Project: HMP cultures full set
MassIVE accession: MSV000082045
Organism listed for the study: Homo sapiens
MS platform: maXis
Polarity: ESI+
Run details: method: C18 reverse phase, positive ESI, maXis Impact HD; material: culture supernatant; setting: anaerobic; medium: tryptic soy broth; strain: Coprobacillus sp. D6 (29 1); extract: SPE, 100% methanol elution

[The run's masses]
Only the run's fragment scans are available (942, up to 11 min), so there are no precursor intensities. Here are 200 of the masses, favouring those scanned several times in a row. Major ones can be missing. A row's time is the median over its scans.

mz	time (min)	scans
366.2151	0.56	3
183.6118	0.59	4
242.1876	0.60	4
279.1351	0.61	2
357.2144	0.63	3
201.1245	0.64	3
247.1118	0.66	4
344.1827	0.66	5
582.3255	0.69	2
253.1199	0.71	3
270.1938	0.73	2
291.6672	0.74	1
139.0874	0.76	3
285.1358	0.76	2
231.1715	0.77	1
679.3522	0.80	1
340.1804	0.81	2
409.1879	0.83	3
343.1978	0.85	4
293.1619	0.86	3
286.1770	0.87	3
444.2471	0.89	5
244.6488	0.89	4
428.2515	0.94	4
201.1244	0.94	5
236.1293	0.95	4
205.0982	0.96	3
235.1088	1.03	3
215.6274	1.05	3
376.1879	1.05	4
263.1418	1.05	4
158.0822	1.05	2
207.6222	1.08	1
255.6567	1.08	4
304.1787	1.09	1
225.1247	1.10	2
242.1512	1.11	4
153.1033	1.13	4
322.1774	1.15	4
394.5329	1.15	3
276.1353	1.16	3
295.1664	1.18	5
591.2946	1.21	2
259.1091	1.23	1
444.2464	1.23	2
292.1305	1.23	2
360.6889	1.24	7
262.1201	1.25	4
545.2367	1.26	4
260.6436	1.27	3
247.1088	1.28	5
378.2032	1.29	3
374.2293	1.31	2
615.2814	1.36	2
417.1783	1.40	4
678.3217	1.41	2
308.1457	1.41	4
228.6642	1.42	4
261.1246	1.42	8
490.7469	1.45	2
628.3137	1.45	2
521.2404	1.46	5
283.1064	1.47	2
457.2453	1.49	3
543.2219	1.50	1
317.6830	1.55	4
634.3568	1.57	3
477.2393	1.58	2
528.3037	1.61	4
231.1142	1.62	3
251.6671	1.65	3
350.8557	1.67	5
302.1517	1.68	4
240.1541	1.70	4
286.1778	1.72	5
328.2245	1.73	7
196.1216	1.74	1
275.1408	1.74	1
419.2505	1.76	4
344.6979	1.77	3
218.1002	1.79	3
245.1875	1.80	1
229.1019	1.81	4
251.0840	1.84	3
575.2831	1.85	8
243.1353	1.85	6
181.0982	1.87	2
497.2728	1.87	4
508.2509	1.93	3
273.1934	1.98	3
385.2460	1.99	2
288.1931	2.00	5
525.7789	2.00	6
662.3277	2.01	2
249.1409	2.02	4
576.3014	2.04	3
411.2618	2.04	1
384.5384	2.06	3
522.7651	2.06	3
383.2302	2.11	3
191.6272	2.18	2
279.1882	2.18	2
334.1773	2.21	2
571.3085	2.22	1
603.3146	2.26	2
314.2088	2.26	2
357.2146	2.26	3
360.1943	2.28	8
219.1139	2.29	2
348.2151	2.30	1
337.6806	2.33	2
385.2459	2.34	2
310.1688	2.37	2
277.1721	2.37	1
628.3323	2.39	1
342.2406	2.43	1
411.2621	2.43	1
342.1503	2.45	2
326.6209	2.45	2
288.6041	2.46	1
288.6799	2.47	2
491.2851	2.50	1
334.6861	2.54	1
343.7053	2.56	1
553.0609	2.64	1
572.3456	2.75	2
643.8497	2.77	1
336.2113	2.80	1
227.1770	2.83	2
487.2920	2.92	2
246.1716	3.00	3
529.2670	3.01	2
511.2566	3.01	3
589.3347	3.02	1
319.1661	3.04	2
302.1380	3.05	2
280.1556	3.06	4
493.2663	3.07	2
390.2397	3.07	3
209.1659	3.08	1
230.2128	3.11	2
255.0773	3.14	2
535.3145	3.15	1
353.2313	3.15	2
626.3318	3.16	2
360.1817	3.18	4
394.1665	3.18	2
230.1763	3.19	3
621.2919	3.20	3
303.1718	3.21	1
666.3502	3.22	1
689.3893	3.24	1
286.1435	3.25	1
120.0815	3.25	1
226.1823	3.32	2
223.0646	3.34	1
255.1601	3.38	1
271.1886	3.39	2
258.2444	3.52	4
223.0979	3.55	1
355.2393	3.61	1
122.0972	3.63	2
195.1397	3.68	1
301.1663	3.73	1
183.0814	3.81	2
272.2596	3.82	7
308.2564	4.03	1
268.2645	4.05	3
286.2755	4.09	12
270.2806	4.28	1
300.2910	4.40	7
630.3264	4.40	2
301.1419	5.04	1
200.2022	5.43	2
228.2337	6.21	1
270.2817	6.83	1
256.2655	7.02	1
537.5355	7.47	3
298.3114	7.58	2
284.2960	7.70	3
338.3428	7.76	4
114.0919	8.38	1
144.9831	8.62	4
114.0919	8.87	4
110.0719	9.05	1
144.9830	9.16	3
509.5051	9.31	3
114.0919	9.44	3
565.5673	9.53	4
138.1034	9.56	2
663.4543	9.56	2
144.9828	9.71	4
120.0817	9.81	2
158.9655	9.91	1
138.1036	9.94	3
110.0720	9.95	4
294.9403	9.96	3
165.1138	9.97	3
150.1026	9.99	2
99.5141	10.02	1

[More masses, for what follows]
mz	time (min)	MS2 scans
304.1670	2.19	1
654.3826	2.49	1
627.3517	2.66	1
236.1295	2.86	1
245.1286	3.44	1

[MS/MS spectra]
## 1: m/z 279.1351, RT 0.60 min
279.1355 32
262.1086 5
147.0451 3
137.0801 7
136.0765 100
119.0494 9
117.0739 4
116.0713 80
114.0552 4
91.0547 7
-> Level 2: tyrosyl-proline | C14H18N2O4 | [M+H]+ | NC(Cc1ccc(O)cc1)C(=O)N1CCCC1C(=O)O. Class: Organic acids and derivatives > Carboxylic acids and derivatives.
Peak formulas, by exact mass:
  279.1355 = C14H19N2O4+ precursor
  262.1086 = C14H16NO4+ loss of NH3
  147.0451 = C9H7O2+
  136.0765 = C8H10NO+ tyrosine immonium
  119.0494 = C8H7O+
  116.0713 = C5H10NO2+
  114.0552 = C5H8NO2+
  91.0547 = C7H7+ benzyl/tropylium

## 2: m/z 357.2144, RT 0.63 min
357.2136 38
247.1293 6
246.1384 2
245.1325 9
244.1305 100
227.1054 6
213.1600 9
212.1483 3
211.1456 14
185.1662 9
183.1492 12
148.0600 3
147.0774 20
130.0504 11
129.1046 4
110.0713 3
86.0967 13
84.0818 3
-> Tentatively Ile-Pro-Gln, CCC(C)C(N)C(=O)N1CCCC1C(=O)NC(CCC(N)=O)C(=O)O or a related isomer (C16H28N4O5, [M+H]+).
Chance of each structure for C16H28N4O5 [M+H]+:
  Ile-Pro-Gln, CCC(C)C(N)C(=O)N1CCCC1C(=O)NC(CCC(N)=O)C(=O)O, p=0.26
  Leu-Pro-Gln, CC(C)CC(N)C(=O)N1CCCC1C(=O)NC(CCC(N)=O)C(=O)O, p=0.15
  none of these, p=0.59
Peak formulas, by exact mass:
  357.2136 = C16H29N4O5+ precursor
  247.1293 = C10H19N2O5+
  244.1305 = C10H18N3O4+
  213.1600 = C11H21N2O2+
  211.1456 = C11H19N2O2+
  185.1662 = C10H21N2O+
  183.1492 = C10H19N2O+
  147.0774 = C5H11N2O3+
  130.0504 = C5H8NO3+
  86.0967 = C5H12N+

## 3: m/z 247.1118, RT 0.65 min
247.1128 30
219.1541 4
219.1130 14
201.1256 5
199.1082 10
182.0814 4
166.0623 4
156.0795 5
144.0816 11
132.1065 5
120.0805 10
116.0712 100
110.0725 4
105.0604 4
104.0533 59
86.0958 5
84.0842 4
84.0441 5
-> Likely Methionylproline, CSCCC(N)C(=O)N1CCCC1C(=O)O or a close isomer (C10H18N2O3S, [M+H]+). Class: Carboxylic acids and derivatives.
Peak formulas, by exact mass:
  247.1128 = C10H19N2O3S+ precursor
  201.1256 = C9H17N2O3+ loss of CH2S
  199.1082 = C9H15N2O3+ loss of CH4S
  182.0814 = C9H12NO3+
  144.0816 = C10H10N+
  120.0805 = C8H10N+
  116.0712 = C5H10NO2+
  104.0533 = C4H10NS+
  86.0958 = C5H12N+
  84.0441 = C4H6NO+

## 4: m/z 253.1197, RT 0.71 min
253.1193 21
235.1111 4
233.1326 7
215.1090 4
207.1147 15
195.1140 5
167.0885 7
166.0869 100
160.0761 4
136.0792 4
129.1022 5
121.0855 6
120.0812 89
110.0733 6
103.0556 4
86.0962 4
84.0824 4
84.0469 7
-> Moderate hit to Ser-phe, NC(CO)C(=O)NC(Cc1ccccc1)C(=O)O; C12H16N2O4 as [M+H]+. The formula is firmer than the structure. Compound class: Carboxylic acids and derivatives.
Peak formulas, by exact mass:
  253.1193 = C12H17N2O4+ precursor
  207.1147 = C11H15N2O2+ loss of CH2O2
  195.1140 = C10H15N2O2+ loss of C2H2O2
  166.0869 = C9H12NO2+ loss of C3H5NO2
  129.1022 = C6H13N2O+
  120.0812 = C8H10N+
  86.0962 = C5H12N+

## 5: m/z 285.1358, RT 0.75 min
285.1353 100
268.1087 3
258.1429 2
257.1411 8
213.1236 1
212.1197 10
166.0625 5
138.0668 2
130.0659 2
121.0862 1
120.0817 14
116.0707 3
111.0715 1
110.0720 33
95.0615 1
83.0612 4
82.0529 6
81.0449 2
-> Likely CYCLO(-HIS-PHE), O=C1NC(Cc2cnc[nH]2)C(=O)NC1Cc1ccccc1 or a close isomer (C15H16N4O2, [M+H]+). Class: Carboxylic acids and derivatives.
Peak formulas, by exact mass:
  285.1353 = C15H17N4O2+ precursor
  268.1087 = C15H14N3O2+ loss of NH3
  257.1411 = C14H17N4O+ loss of CO
  212.1197 = C13H14N3+ loss of C2H3NO2
  166.0625 = C7H8N3O2+
  138.0668 = C6H8N3O+
  130.0659 = C9H8N+
  120.0817 = C8H10N+
  116.0707 = C5H10NO2+
  110.0720 = C5H8N3+
  95.0615 = C5H7N2+
  83.0612 = C4H7N2+
  81.0449 = C4H5N2+

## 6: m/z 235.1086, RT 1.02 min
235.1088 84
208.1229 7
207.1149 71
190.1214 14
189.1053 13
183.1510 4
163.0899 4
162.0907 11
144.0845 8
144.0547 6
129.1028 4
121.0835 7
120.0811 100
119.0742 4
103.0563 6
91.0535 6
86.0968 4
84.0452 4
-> Likely CYCLO(-PHE-SER), O=C1NC(Cc2ccccc2)C(=O)NC1CO or a close isomer (C12H14N2O3, [M+H]+). Class: Carboxylic acids and derivatives.
Peak formulas, by exact mass:
  235.1088 = C12H15N2O3+ precursor
  207.1149 = C11H15N2O2+ loss of CO
  120.0811 = C8H10N+
  91.0535 = C7H7+

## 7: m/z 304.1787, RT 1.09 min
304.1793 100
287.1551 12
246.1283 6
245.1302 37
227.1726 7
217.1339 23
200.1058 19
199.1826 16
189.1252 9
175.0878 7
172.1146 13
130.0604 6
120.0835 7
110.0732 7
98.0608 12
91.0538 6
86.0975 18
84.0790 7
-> Tentatively N=C(N)NCCCC1NC(=O)C(Cc2ccccc2)NC1=O or a related isomer (C15H21N5O2, [M+H]+). This scan alone may not settle the call.
Peak formulas, by exact mass:
  304.1793 = C15H22N5O2+ precursor
  245.1302 = C14H17N2O2+ loss of CH5N3
  217.1339 = C13H17N2O+ loss of C2H5N3O
  200.1058 = C11H12N4+•
  175.0878 = C10H11N2O+
  130.0604 = C4H8N3O2+
  98.0608 = C5H8NO+
  91.0538 = C7H7+
  86.0975 = C5H12N+

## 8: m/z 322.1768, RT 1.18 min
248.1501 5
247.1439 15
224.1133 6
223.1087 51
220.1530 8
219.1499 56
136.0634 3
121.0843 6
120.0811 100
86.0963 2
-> Likely Val-Phe-Gly, CC(C)C(N)C(=O)NC(Cc1ccccc1)C(=O)NCC(=O)O or a close isomer (C16H23N3O4, [M+H]+). Class: Polypeptides.
Peak formulas, by exact mass:
  247.1439 = C14H19N2O2+ loss of C2H5NO2
  223.1087 = C11H15N2O3+ loss of C5H9NO
  219.1499 = C13H19N2O+
  120.0811 = C8H10N+

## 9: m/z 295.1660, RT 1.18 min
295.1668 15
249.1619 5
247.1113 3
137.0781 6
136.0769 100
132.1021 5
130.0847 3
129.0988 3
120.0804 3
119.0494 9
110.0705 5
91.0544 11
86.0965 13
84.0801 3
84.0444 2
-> Putatively H-Tyr-Leu-OH (C15H22N2O4, [M+H]+): CC(C)CC(NC(=O)C(N)Cc1ccc(O)cc1)C(=O)O Could also be H-Tyr-Ile-OH (CCC(C)C(NC(=O)C(N)Cc1ccc(O)cc1)C(=O)O). Belongs to Carboxylic acids and derivatives.
Peak formulas, by exact mass:
  295.1668 = C15H23N2O4+ precursor
  249.1619 = C14H21N2O2+ loss of CH2O2
  136.0769 = C8H10NO+
  132.1021 = C6H14NO2+
  120.0804 = C8H10N+
  119.0494 = C8H7O+
  91.0544 = C7H7+
  86.0965 = C5H12N+
  84.0801 = C5H10N+
  84.0444 = C4H6NO+

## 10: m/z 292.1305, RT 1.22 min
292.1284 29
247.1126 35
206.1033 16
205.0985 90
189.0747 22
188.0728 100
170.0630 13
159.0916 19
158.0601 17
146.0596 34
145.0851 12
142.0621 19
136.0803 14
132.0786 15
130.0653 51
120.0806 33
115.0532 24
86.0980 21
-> Likely NC(CO)C(=O)NC(Cc1c[nH]c2ccccc12)C(=O)O or a close isomer (C14H17N3O4, [M+H]+). Class: Carboxylic acids and derivatives.
Peak formulas, by exact mass:
  292.1284 = C14H18N3O4+ precursor
  205.0985 = C11H13N2O2+ loss of C3H5NO2
  188.0728 = C11H10NO2+
  159.0916 = C10H11N2+
  158.0601 = C10H8NO+
  146.0596 = C9H8NO+
  142.0621 = C5H8N3O2+
  130.0653 = C9H8N+
  120.0806 = C8H10N+
  86.0980 = C5H12N+

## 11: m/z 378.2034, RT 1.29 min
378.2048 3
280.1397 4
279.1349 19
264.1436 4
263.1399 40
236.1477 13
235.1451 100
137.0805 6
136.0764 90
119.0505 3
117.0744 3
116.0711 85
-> Likely Tyr-Val-Pro, CC(C)C(NC(=O)C(N)Cc1ccc(O)cc1)C(=O)N1CCCC1C(=O)O or a close isomer (C19H27N3O5, [M+H]+). Class: Carboxylic acids and derivatives.
Peak formulas, by exact mass:
  279.1349 = C14H19N2O4+ loss of C5H9NO
  263.1399 = C14H19N2O3+
  235.1451 = C13H19N2O2+
  136.0764 = C8H10NO+
  116.0711 = C5H10NO2+

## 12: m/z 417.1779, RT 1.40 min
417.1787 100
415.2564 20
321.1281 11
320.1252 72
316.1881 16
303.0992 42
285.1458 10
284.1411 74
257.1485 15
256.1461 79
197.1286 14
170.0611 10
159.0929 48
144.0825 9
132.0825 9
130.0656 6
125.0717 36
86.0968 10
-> Likely O=C(O)CC(NC(=O)C(Cc1c[nH]c2ccccc12)NC(=O)C1CCCN1)C(=O)O or a close isomer (C20H24N4O6, [M+H]+).
Peak formulas, by exact mass:
  417.1787 = C20H25N4O6+ precursor
  320.1252 = C15H18N3O5+ loss of C5H7NO
  303.0992 = C15H15N2O5+
  284.1411 = C16H18N3O2+
  256.1461 = C15H18N3O+
  197.1286 = C10H17N2O2+
  170.0611 = C11H8NO+
  159.0929 = C10H11N2+
  144.0825 = C10H10N+
  132.0825 = C9H10N+
  130.0656 = C9H8N+
  125.0717 = C6H9N2O+
  86.0968 = C5H12N+

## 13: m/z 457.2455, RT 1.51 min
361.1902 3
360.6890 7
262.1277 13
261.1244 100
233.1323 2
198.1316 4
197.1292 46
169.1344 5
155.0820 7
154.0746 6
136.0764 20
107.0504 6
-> Tentatively Mabetailiamide, CC(C)C1NC(=O)C2CCCN2C(=O)C(Cc2ccc(O)cc2)NC(=O)C2CCCN2C1=O or a related isomer (C24H32N4O5, [M+H]+). Class: Carboxylic acids and derivatives.
Peak formulas, by exact mass:
  261.1244 = C14H17N2O3+
  197.1292 = C10H17N2O2+
  169.1344 = C9H17N2O+
  155.0820 = C7H11N2O2+
  136.0764 = C8H10NO+
  107.0504 = C7H7O+

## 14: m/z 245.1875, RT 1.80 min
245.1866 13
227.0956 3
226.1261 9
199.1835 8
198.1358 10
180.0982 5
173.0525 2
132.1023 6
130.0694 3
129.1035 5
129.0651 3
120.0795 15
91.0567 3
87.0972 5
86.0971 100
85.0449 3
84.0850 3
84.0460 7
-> Likely H-Ile-Leu-OH, CCC(C)C(N)C(=O)NC(CC(C)C)C(=O)O or a close isomer (C12H24N2O3, [M+H]+). Class: Carboxylic acids and derivatives.
Peak formulas, by exact mass:
  245.1866 = C12H25N2O3+ precursor
  132.1023 = C6H14NO2+
  129.1035 = C6H13N2O+
  86.0971 = C5H12N+
  84.0460 = C4H6NO+

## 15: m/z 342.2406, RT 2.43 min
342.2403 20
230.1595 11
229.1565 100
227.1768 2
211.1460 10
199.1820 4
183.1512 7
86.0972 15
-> [M+H]+, C17H31N3O4, CCC(C)C(N)C(=O)N1CCCC1C(=O)NC(C(=O)O)C(C)CC, diprotin A [level 2] A positional isomer or stereoisomer could give the same spectrum. Belongs to Carboxylic acids and derivatives.
Peak formulas, by exact mass:
  342.2403 = C17H32N3O4+ precursor
  229.1565 = C11H21N2O3+
  211.1460 = C11H19N2O2+
  183.1512 = C10H19N2O+
  86.0972 = C5H12N+

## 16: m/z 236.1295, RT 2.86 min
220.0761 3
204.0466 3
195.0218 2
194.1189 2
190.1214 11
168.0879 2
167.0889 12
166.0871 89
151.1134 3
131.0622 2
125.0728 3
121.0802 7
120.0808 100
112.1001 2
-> [M+H]+, C13H17NO3, CCCC(=O)NC(Cc1ccccc1)C(=O)O, Phe-C4:0 [level 2].
Peak formulas, by exact mass:
  166.0871 = C9H12NO2+ loss of C4H6O
  120.0808 = C8H10N+ phenylalanine immonium

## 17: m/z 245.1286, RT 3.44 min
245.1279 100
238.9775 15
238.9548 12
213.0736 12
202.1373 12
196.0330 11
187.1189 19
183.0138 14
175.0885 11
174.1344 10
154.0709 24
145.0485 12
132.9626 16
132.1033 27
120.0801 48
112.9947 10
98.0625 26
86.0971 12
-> Tentatively cyclo(L-Phe-D-Pro), O=C1NC(Cc2ccccc2)C(=O)N2CCCC12 or a related isomer (C14H16N2O2, [M+H]+).

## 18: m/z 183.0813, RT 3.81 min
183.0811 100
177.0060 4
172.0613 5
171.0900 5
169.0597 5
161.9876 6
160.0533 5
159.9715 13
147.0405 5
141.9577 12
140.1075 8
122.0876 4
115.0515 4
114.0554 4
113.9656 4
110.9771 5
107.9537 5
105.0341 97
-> [M+H]+ of C13H10O, probably Benzophenone, O=C(c1ccccc1)c1ccccc1. Class: Benzene and substituted derivatives. This scan alone may not settle the call.
Chance of each structure for C13H10O [M+H]+:
  Benzophenone, O=C(c1ccccc1)c1ccccc1, p=0.87
  none of these, p=0.13
Peak formulas, by exact mass:
  183.0811 = C13H11O+ precursor
  105.0341 = C7H5O+ benzoyl

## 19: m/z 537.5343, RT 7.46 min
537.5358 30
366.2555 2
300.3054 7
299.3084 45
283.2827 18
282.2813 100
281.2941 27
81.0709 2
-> Tentatively N-[2-(hexadecanoylamino)ethyl]hexadecanamide, CCCCCCCCCCCCCCCC(=O)NCCNC(=O)CCCCCCCCCCCCCCC or a related isomer (C34H68N2O2, [M+H]+). Class: Fatty Acyls.
Peak formulas, by exact mass:
  537.5358 = C34H69N2O2+ precursor
  299.3084 = C18H39N2O+
  282.2813 = C18H36NO+
  281.2941 = C18H37N2+

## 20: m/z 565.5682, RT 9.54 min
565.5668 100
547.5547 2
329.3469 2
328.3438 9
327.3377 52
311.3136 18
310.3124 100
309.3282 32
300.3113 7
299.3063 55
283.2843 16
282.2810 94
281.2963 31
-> Likely N-[2-(hexadecanoylamino)ethyl]octadecanamide, CCCCCCCCCCCCCCCCCC(=O)NCCNC(=O)CCCCCCCCCCCCCCC or a close isomer (C36H72N2O2, [M+H]+). Class: Fatty Acyls.
Peak formulas, by exact mass:
  565.5668 = C36H73N2O2+ precursor
  327.3377 = C20H43N2O+
  310.3124 = C20H40NO+
  309.3282 = C20H41N2+
  299.3063 = C18H39N2O+
  282.2810 = C18H36NO+
  281.2963 = C18H37N2+

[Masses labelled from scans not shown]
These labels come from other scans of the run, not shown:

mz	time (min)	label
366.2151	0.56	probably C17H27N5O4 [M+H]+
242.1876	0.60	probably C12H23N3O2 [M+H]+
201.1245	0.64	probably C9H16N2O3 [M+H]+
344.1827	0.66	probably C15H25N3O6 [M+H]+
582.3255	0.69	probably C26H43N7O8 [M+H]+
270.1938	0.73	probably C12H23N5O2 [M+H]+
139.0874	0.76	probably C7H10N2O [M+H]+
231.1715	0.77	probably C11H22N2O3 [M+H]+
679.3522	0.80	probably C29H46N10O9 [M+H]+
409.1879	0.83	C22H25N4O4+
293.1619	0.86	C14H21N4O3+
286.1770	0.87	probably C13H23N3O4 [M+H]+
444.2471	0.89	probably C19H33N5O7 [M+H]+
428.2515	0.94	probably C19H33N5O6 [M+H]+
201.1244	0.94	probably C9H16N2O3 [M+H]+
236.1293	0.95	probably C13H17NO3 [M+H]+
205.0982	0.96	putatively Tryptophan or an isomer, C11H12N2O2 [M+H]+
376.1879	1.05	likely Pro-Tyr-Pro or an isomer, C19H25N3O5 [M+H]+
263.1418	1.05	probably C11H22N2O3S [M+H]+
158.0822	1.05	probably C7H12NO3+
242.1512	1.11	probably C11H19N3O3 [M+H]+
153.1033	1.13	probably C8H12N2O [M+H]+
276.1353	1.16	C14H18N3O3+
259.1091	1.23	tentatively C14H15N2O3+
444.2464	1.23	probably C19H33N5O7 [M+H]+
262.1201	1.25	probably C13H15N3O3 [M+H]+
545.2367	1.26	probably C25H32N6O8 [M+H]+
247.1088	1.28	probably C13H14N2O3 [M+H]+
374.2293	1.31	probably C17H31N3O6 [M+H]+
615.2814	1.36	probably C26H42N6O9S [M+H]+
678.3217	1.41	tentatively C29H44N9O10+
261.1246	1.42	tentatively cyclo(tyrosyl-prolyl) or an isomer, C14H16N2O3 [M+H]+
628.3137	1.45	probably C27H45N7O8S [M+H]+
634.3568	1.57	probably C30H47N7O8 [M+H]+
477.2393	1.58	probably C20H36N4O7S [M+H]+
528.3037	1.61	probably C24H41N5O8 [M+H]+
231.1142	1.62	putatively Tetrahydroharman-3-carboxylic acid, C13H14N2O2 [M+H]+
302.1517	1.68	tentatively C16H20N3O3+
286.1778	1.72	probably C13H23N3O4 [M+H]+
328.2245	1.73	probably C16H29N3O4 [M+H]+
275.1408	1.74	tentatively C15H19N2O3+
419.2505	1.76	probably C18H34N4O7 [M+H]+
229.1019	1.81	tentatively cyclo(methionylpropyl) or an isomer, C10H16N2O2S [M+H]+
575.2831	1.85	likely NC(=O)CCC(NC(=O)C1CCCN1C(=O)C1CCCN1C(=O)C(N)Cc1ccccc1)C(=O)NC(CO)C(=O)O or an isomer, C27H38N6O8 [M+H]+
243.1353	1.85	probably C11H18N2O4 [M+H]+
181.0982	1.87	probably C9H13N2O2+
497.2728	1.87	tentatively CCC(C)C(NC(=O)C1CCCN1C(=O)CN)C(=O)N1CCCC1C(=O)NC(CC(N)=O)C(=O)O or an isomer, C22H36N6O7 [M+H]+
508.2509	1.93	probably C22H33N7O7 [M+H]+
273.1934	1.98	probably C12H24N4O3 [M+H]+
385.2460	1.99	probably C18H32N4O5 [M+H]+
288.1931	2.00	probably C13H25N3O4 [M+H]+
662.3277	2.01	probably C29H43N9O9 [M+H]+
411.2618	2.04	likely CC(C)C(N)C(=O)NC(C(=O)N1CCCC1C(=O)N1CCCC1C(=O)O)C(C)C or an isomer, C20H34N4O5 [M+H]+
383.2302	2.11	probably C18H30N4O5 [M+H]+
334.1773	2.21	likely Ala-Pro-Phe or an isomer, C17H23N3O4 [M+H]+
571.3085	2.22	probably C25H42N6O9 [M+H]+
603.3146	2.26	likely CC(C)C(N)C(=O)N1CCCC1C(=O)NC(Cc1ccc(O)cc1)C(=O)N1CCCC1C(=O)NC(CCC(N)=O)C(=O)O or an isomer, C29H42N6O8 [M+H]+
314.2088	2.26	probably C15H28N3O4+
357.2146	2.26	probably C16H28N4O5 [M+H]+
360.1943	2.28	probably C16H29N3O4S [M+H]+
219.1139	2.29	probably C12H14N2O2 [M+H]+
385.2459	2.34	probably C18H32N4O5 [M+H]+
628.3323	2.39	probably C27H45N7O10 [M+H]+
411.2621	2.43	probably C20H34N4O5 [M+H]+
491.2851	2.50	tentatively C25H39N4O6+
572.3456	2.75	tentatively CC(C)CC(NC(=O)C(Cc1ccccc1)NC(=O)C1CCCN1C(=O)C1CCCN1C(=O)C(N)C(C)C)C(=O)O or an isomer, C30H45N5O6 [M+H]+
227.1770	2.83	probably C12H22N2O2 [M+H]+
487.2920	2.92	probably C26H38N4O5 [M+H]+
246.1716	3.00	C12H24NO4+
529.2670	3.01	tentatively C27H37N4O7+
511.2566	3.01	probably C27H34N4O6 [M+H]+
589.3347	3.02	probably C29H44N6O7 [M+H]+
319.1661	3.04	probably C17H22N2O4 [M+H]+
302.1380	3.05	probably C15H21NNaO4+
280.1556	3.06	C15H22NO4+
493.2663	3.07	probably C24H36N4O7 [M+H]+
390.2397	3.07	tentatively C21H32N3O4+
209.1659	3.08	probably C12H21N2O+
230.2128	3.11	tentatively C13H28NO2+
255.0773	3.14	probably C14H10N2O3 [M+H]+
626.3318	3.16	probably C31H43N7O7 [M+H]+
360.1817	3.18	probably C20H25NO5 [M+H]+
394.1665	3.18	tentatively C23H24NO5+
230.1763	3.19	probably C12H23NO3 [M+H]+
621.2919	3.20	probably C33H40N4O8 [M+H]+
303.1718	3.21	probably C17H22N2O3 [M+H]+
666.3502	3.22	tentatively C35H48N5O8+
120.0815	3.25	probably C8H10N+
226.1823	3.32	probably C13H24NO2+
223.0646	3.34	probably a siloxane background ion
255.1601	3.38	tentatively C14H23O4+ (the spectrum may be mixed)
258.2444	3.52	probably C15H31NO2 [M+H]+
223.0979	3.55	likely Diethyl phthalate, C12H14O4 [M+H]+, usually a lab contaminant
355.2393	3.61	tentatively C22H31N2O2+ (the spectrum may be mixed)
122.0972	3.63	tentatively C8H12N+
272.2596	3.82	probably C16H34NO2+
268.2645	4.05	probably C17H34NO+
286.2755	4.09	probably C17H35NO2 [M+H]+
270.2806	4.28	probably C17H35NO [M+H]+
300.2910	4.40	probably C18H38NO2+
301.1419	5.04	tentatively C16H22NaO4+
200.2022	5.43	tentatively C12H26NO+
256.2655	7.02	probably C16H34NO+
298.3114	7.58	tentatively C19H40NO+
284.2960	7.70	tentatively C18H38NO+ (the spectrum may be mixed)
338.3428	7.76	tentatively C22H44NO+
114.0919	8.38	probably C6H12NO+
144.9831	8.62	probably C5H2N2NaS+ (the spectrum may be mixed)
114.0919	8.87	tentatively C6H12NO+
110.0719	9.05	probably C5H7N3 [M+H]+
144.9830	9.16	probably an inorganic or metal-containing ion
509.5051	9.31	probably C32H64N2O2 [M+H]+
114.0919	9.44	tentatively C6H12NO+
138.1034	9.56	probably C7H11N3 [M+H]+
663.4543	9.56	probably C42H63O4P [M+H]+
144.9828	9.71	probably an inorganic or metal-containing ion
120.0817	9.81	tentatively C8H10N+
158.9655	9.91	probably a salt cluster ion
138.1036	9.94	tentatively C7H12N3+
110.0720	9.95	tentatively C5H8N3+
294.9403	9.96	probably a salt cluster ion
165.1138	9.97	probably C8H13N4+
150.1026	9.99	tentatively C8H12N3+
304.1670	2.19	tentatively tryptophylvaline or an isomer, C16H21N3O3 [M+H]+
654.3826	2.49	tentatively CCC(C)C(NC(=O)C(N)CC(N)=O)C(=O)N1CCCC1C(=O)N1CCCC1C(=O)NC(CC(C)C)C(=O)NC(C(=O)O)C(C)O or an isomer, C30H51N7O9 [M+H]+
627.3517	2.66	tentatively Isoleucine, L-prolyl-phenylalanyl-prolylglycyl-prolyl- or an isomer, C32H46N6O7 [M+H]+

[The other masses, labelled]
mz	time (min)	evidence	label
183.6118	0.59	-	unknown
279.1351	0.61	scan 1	putatively tyrosyl-proline, C14H18N2O4 [M+H]+
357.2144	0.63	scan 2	tentatively Ile-Pro-Gln or an isomer, C16H28N4O5 [M+H]+
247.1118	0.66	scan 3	likely Methionylproline or an isomer, C10H18N2O3S [M+H]+
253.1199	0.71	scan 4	tentatively Ser-phe or an isomer, C12H16N2O4 [M+H]+
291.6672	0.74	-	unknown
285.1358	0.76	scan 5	likely CYCLO(-HIS-PHE) or an isomer, C15H16N4O2 [M+H]+
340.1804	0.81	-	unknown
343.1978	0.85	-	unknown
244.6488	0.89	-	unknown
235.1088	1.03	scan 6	likely CYCLO(-PHE-SER) or an isomer, C12H14N2O3 [M+H]+
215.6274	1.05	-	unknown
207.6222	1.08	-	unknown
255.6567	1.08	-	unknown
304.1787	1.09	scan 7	tentatively N=C(N)NCCCC1NC(=O)C(Cc2ccccc2)NC1=O or an isomer, C15H21N5O2 [M+H]+
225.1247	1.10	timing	probably [M+H-NH3]+ of the molecule that gives 242.1512 (C11H19N3O3)
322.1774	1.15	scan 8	likely Val-Phe-Gly or an isomer, C16H23N3O4 [M+H]+
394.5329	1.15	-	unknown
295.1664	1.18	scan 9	putatively H-Tyr-Leu-OH or an isomer, C15H22N2O4 [M+H]+
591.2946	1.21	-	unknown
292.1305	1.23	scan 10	likely NC(CO)C(=O)NC(Cc1c[nH]c2ccccc12)C(=O)O or an isomer, C14H17N3O4 [M+H]+
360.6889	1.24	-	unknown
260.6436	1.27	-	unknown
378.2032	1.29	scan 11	likely Tyr-Val-Pro or an isomer, C19H27N3O5 [M+H]+
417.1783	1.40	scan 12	likely O=C(O)CC(NC(=O)C(Cc1c[nH]c2ccccc12)NC(=O)C1CCCN1)C(=O)O or an isomer, C20H24N4O6 [M+H]+
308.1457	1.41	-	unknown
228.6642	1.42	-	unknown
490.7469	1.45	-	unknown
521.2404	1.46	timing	probably [2M+H]+ of the molecule that gives 261.1246 (tentatively cyclo(tyrosyl-prolyl) or an isomer)
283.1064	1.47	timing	probably [M+Na]+ of the molecule that gives 261.1246 (tentatively cyclo(tyrosyl-prolyl) or an isomer)
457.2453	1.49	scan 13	tentatively Mabetailiamide or an isomer, C24H32N4O5 [M+H]+
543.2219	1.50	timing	probably [2M+Na]+ of the molecule that gives 261.1246 (tentatively cyclo(tyrosyl-prolyl) or an isomer)
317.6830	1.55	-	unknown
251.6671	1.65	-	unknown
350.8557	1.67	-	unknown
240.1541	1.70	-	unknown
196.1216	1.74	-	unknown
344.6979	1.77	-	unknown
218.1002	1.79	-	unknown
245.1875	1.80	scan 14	likely H-Ile-Leu-OH or an isomer, C12H24N2O3 [M+H]+
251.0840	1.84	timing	probably [M+Na]+ of the molecule that gives 229.1019 (tentatively cyclo(methionylpropyl) or an isomer)
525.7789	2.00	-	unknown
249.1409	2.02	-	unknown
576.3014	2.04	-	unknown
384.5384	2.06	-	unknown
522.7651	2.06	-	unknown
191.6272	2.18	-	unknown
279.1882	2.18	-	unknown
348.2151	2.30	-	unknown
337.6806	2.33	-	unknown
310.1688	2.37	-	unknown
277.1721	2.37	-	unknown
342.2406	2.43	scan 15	putatively diprotin A or an isomer, C17H31N3O4 [M+H]+
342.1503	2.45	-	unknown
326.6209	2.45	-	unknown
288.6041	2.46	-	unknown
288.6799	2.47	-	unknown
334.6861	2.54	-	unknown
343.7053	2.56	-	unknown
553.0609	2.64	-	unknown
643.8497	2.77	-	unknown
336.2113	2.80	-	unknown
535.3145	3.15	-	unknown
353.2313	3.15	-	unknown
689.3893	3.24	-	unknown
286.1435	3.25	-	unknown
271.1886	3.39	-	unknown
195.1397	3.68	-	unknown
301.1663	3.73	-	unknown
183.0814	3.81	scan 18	likely Benzophenone, C13H10O [M+H]+, usually a lab contaminant
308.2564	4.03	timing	probably [M+Na]+ of the molecule that gives 286.2755 (C17H35NO2)
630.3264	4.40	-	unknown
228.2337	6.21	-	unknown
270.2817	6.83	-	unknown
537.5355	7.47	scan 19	tentatively N-[2-(hexadecanoylamino)ethyl]hexadecanamide or an isomer, C34H68N2O2 [M+H]+, usually a lab contaminant
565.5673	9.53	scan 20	likely N-[2-(hexadecanoylamino)ethyl]octadecanamide or an isomer, C36H72N2O2 [M+H]+, usually a lab contaminant
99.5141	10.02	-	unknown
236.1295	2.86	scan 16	putatively Phe-C4:0, C13H17NO3 [M+H]+
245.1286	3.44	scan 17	tentatively cyclo(L-Phe-D-Pro) or an isomer, C14H16N2O2 [M+H]+

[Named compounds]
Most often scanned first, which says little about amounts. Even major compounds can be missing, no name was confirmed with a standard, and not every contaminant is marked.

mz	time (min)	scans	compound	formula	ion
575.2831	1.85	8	likely NC(=O)CCC(NC(=O)C1CCCN1C(=O)C1CCCN1C(=O)C(N)Cc1ccccc1)C(=O)NC(CO)C(=O)O or an isomer	C27H38N6O8	[M+H]+
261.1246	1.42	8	tentatively cyclo(tyrosyl-prolyl) or an isomer	C14H16N2O3	[M+H]+
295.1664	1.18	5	putatively H-Tyr-Leu-OH or an isomer	C15H22N2O4	[M+H]+
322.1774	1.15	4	likely Val-Phe-Gly or an isomer	C16H23N3O4	[M+H]+
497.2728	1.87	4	tentatively CCC(C)C(NC(=O)C1CCCN1C(=O)CN)C(=O)N1CCCC1C(=O)NC(CC(N)=O)C(=O)O or an isomer	C22H36N6O7	[M+H]+
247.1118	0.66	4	likely Methionylproline or an isomer	C10H18N2O3S	[M+H]+
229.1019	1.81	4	tentatively cyclo(methionylpropyl) or an isomer	C10H16N2O2S	[M+H]+
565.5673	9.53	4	likely N-[2-(hexadecanoylamino)ethyl]octadecanamide or an isomer, usually a lab contaminant	C36H72N2O2	[M+H]+
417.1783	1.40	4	likely O=C(O)CC(NC(=O)C(Cc1c[nH]c2ccccc12)NC(=O)C1CCCN1)C(=O)O or an isomer	C20H24N4O6	[M+H]+
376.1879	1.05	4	likely Pro-Tyr-Pro or an isomer	C19H25N3O5	[M+H]+
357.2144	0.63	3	tentatively Ile-Pro-Gln or an isomer	C16H28N4O5	[M+H]+
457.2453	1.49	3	tentatively Mabetailiamide or an isomer	C24H32N4O5	[M+H]+
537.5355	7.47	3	tentatively N-[2-(hexadecanoylamino)ethyl]hexadecanamide or an isomer, usually a lab contaminant	C34H68N2O2	[M+H]+
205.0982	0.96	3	putatively Tryptophan or an isomer	C11H12N2O2	[M+H]+
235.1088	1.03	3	likely CYCLO(-PHE-SER) or an isomer	C12H14N2O3	[M+H]+
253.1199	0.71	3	tentatively Ser-phe or an isomer	C12H16N2O4	[M+H]+
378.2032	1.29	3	likely Tyr-Val-Pro or an isomer	C19H27N3O5	[M+H]+
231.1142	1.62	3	putatively Tetrahydroharman-3-carboxylic acid	C13H14N2O2	[M+H]+
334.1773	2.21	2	likely Ala-Pro-Phe or an isomer	C17H23N3O4	[M+H]+
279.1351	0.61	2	putatively tyrosyl-proline	C14H18N2O4	[M+H]+
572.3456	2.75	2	tentatively CC(C)CC(NC(=O)C(Cc1ccccc1)NC(=O)C1CCCN1C(=O)C1CCCN1C(=O)C(N)C(C)C)C(=O)O or an isomer	C30H45N5O6	[M+H]+
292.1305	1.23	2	likely NC(CO)C(=O)NC(Cc1c[nH]c2ccccc12)C(=O)O or an isomer	C14H17N3O4	[M+H]+
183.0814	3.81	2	likely Benzophenone, usually a lab contaminant	C13H10O	[M+H]+
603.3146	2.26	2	likely CC(C)C(N)C(=O)N1CCCC1C(=O)NC(Cc1ccc(O)cc1)C(=O)N1CCCC1C(=O)NC(CCC(N)=O)C(=O)O or an isomer	C29H42N6O8	[M+H]+
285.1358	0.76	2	likely CYCLO(-HIS-PHE) or an isomer	C15H16N4O2	[M+H]+
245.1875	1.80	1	likely H-Ile-Leu-OH or an isomer	C12H24N2O3	[M+H]+
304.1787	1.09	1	tentatively N=C(N)NCCCC1NC(=O)C(Cc2ccccc2)NC1=O or an isomer	C15H21N5O2	[M+H]+
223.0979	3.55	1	likely Diethyl phthalate, usually a lab contaminant	C12H14O4	[M+H]+
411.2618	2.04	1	likely CC(C)C(N)C(=O)NC(C(=O)N1CCCC1C(=O)N1CCCC1C(=O)O)C(C)C or an isomer	C20H34N4O5	[M+H]+
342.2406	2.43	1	putatively diprotin A or an isomer	C17H31N3O4	[M+H]+
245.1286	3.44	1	tentatively cyclo(L-Phe-D-Pro) or an isomer	C14H16N2O2	[M+H]+
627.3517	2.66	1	tentatively Isoleucine, L-prolyl-phenylalanyl-prolylglycyl-prolyl- or an isomer	C32H46N6O7	[M+H]+
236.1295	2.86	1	putatively Phe-C4:0	C13H17NO3	[M+H]+
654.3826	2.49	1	tentatively CCC(C)C(NC(=O)C(N)CC(N)=O)C(=O)N1CCCC1C(=O)N1CCCC1C(=O)NC(CC(C)C)C(=O)NC(C(=O)O)C(C)O or an isomer	C30H51N7O9	[M+H]+
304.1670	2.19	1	tentatively tryptophylvaline or an isomer	C16H21N3O3	[M+H]+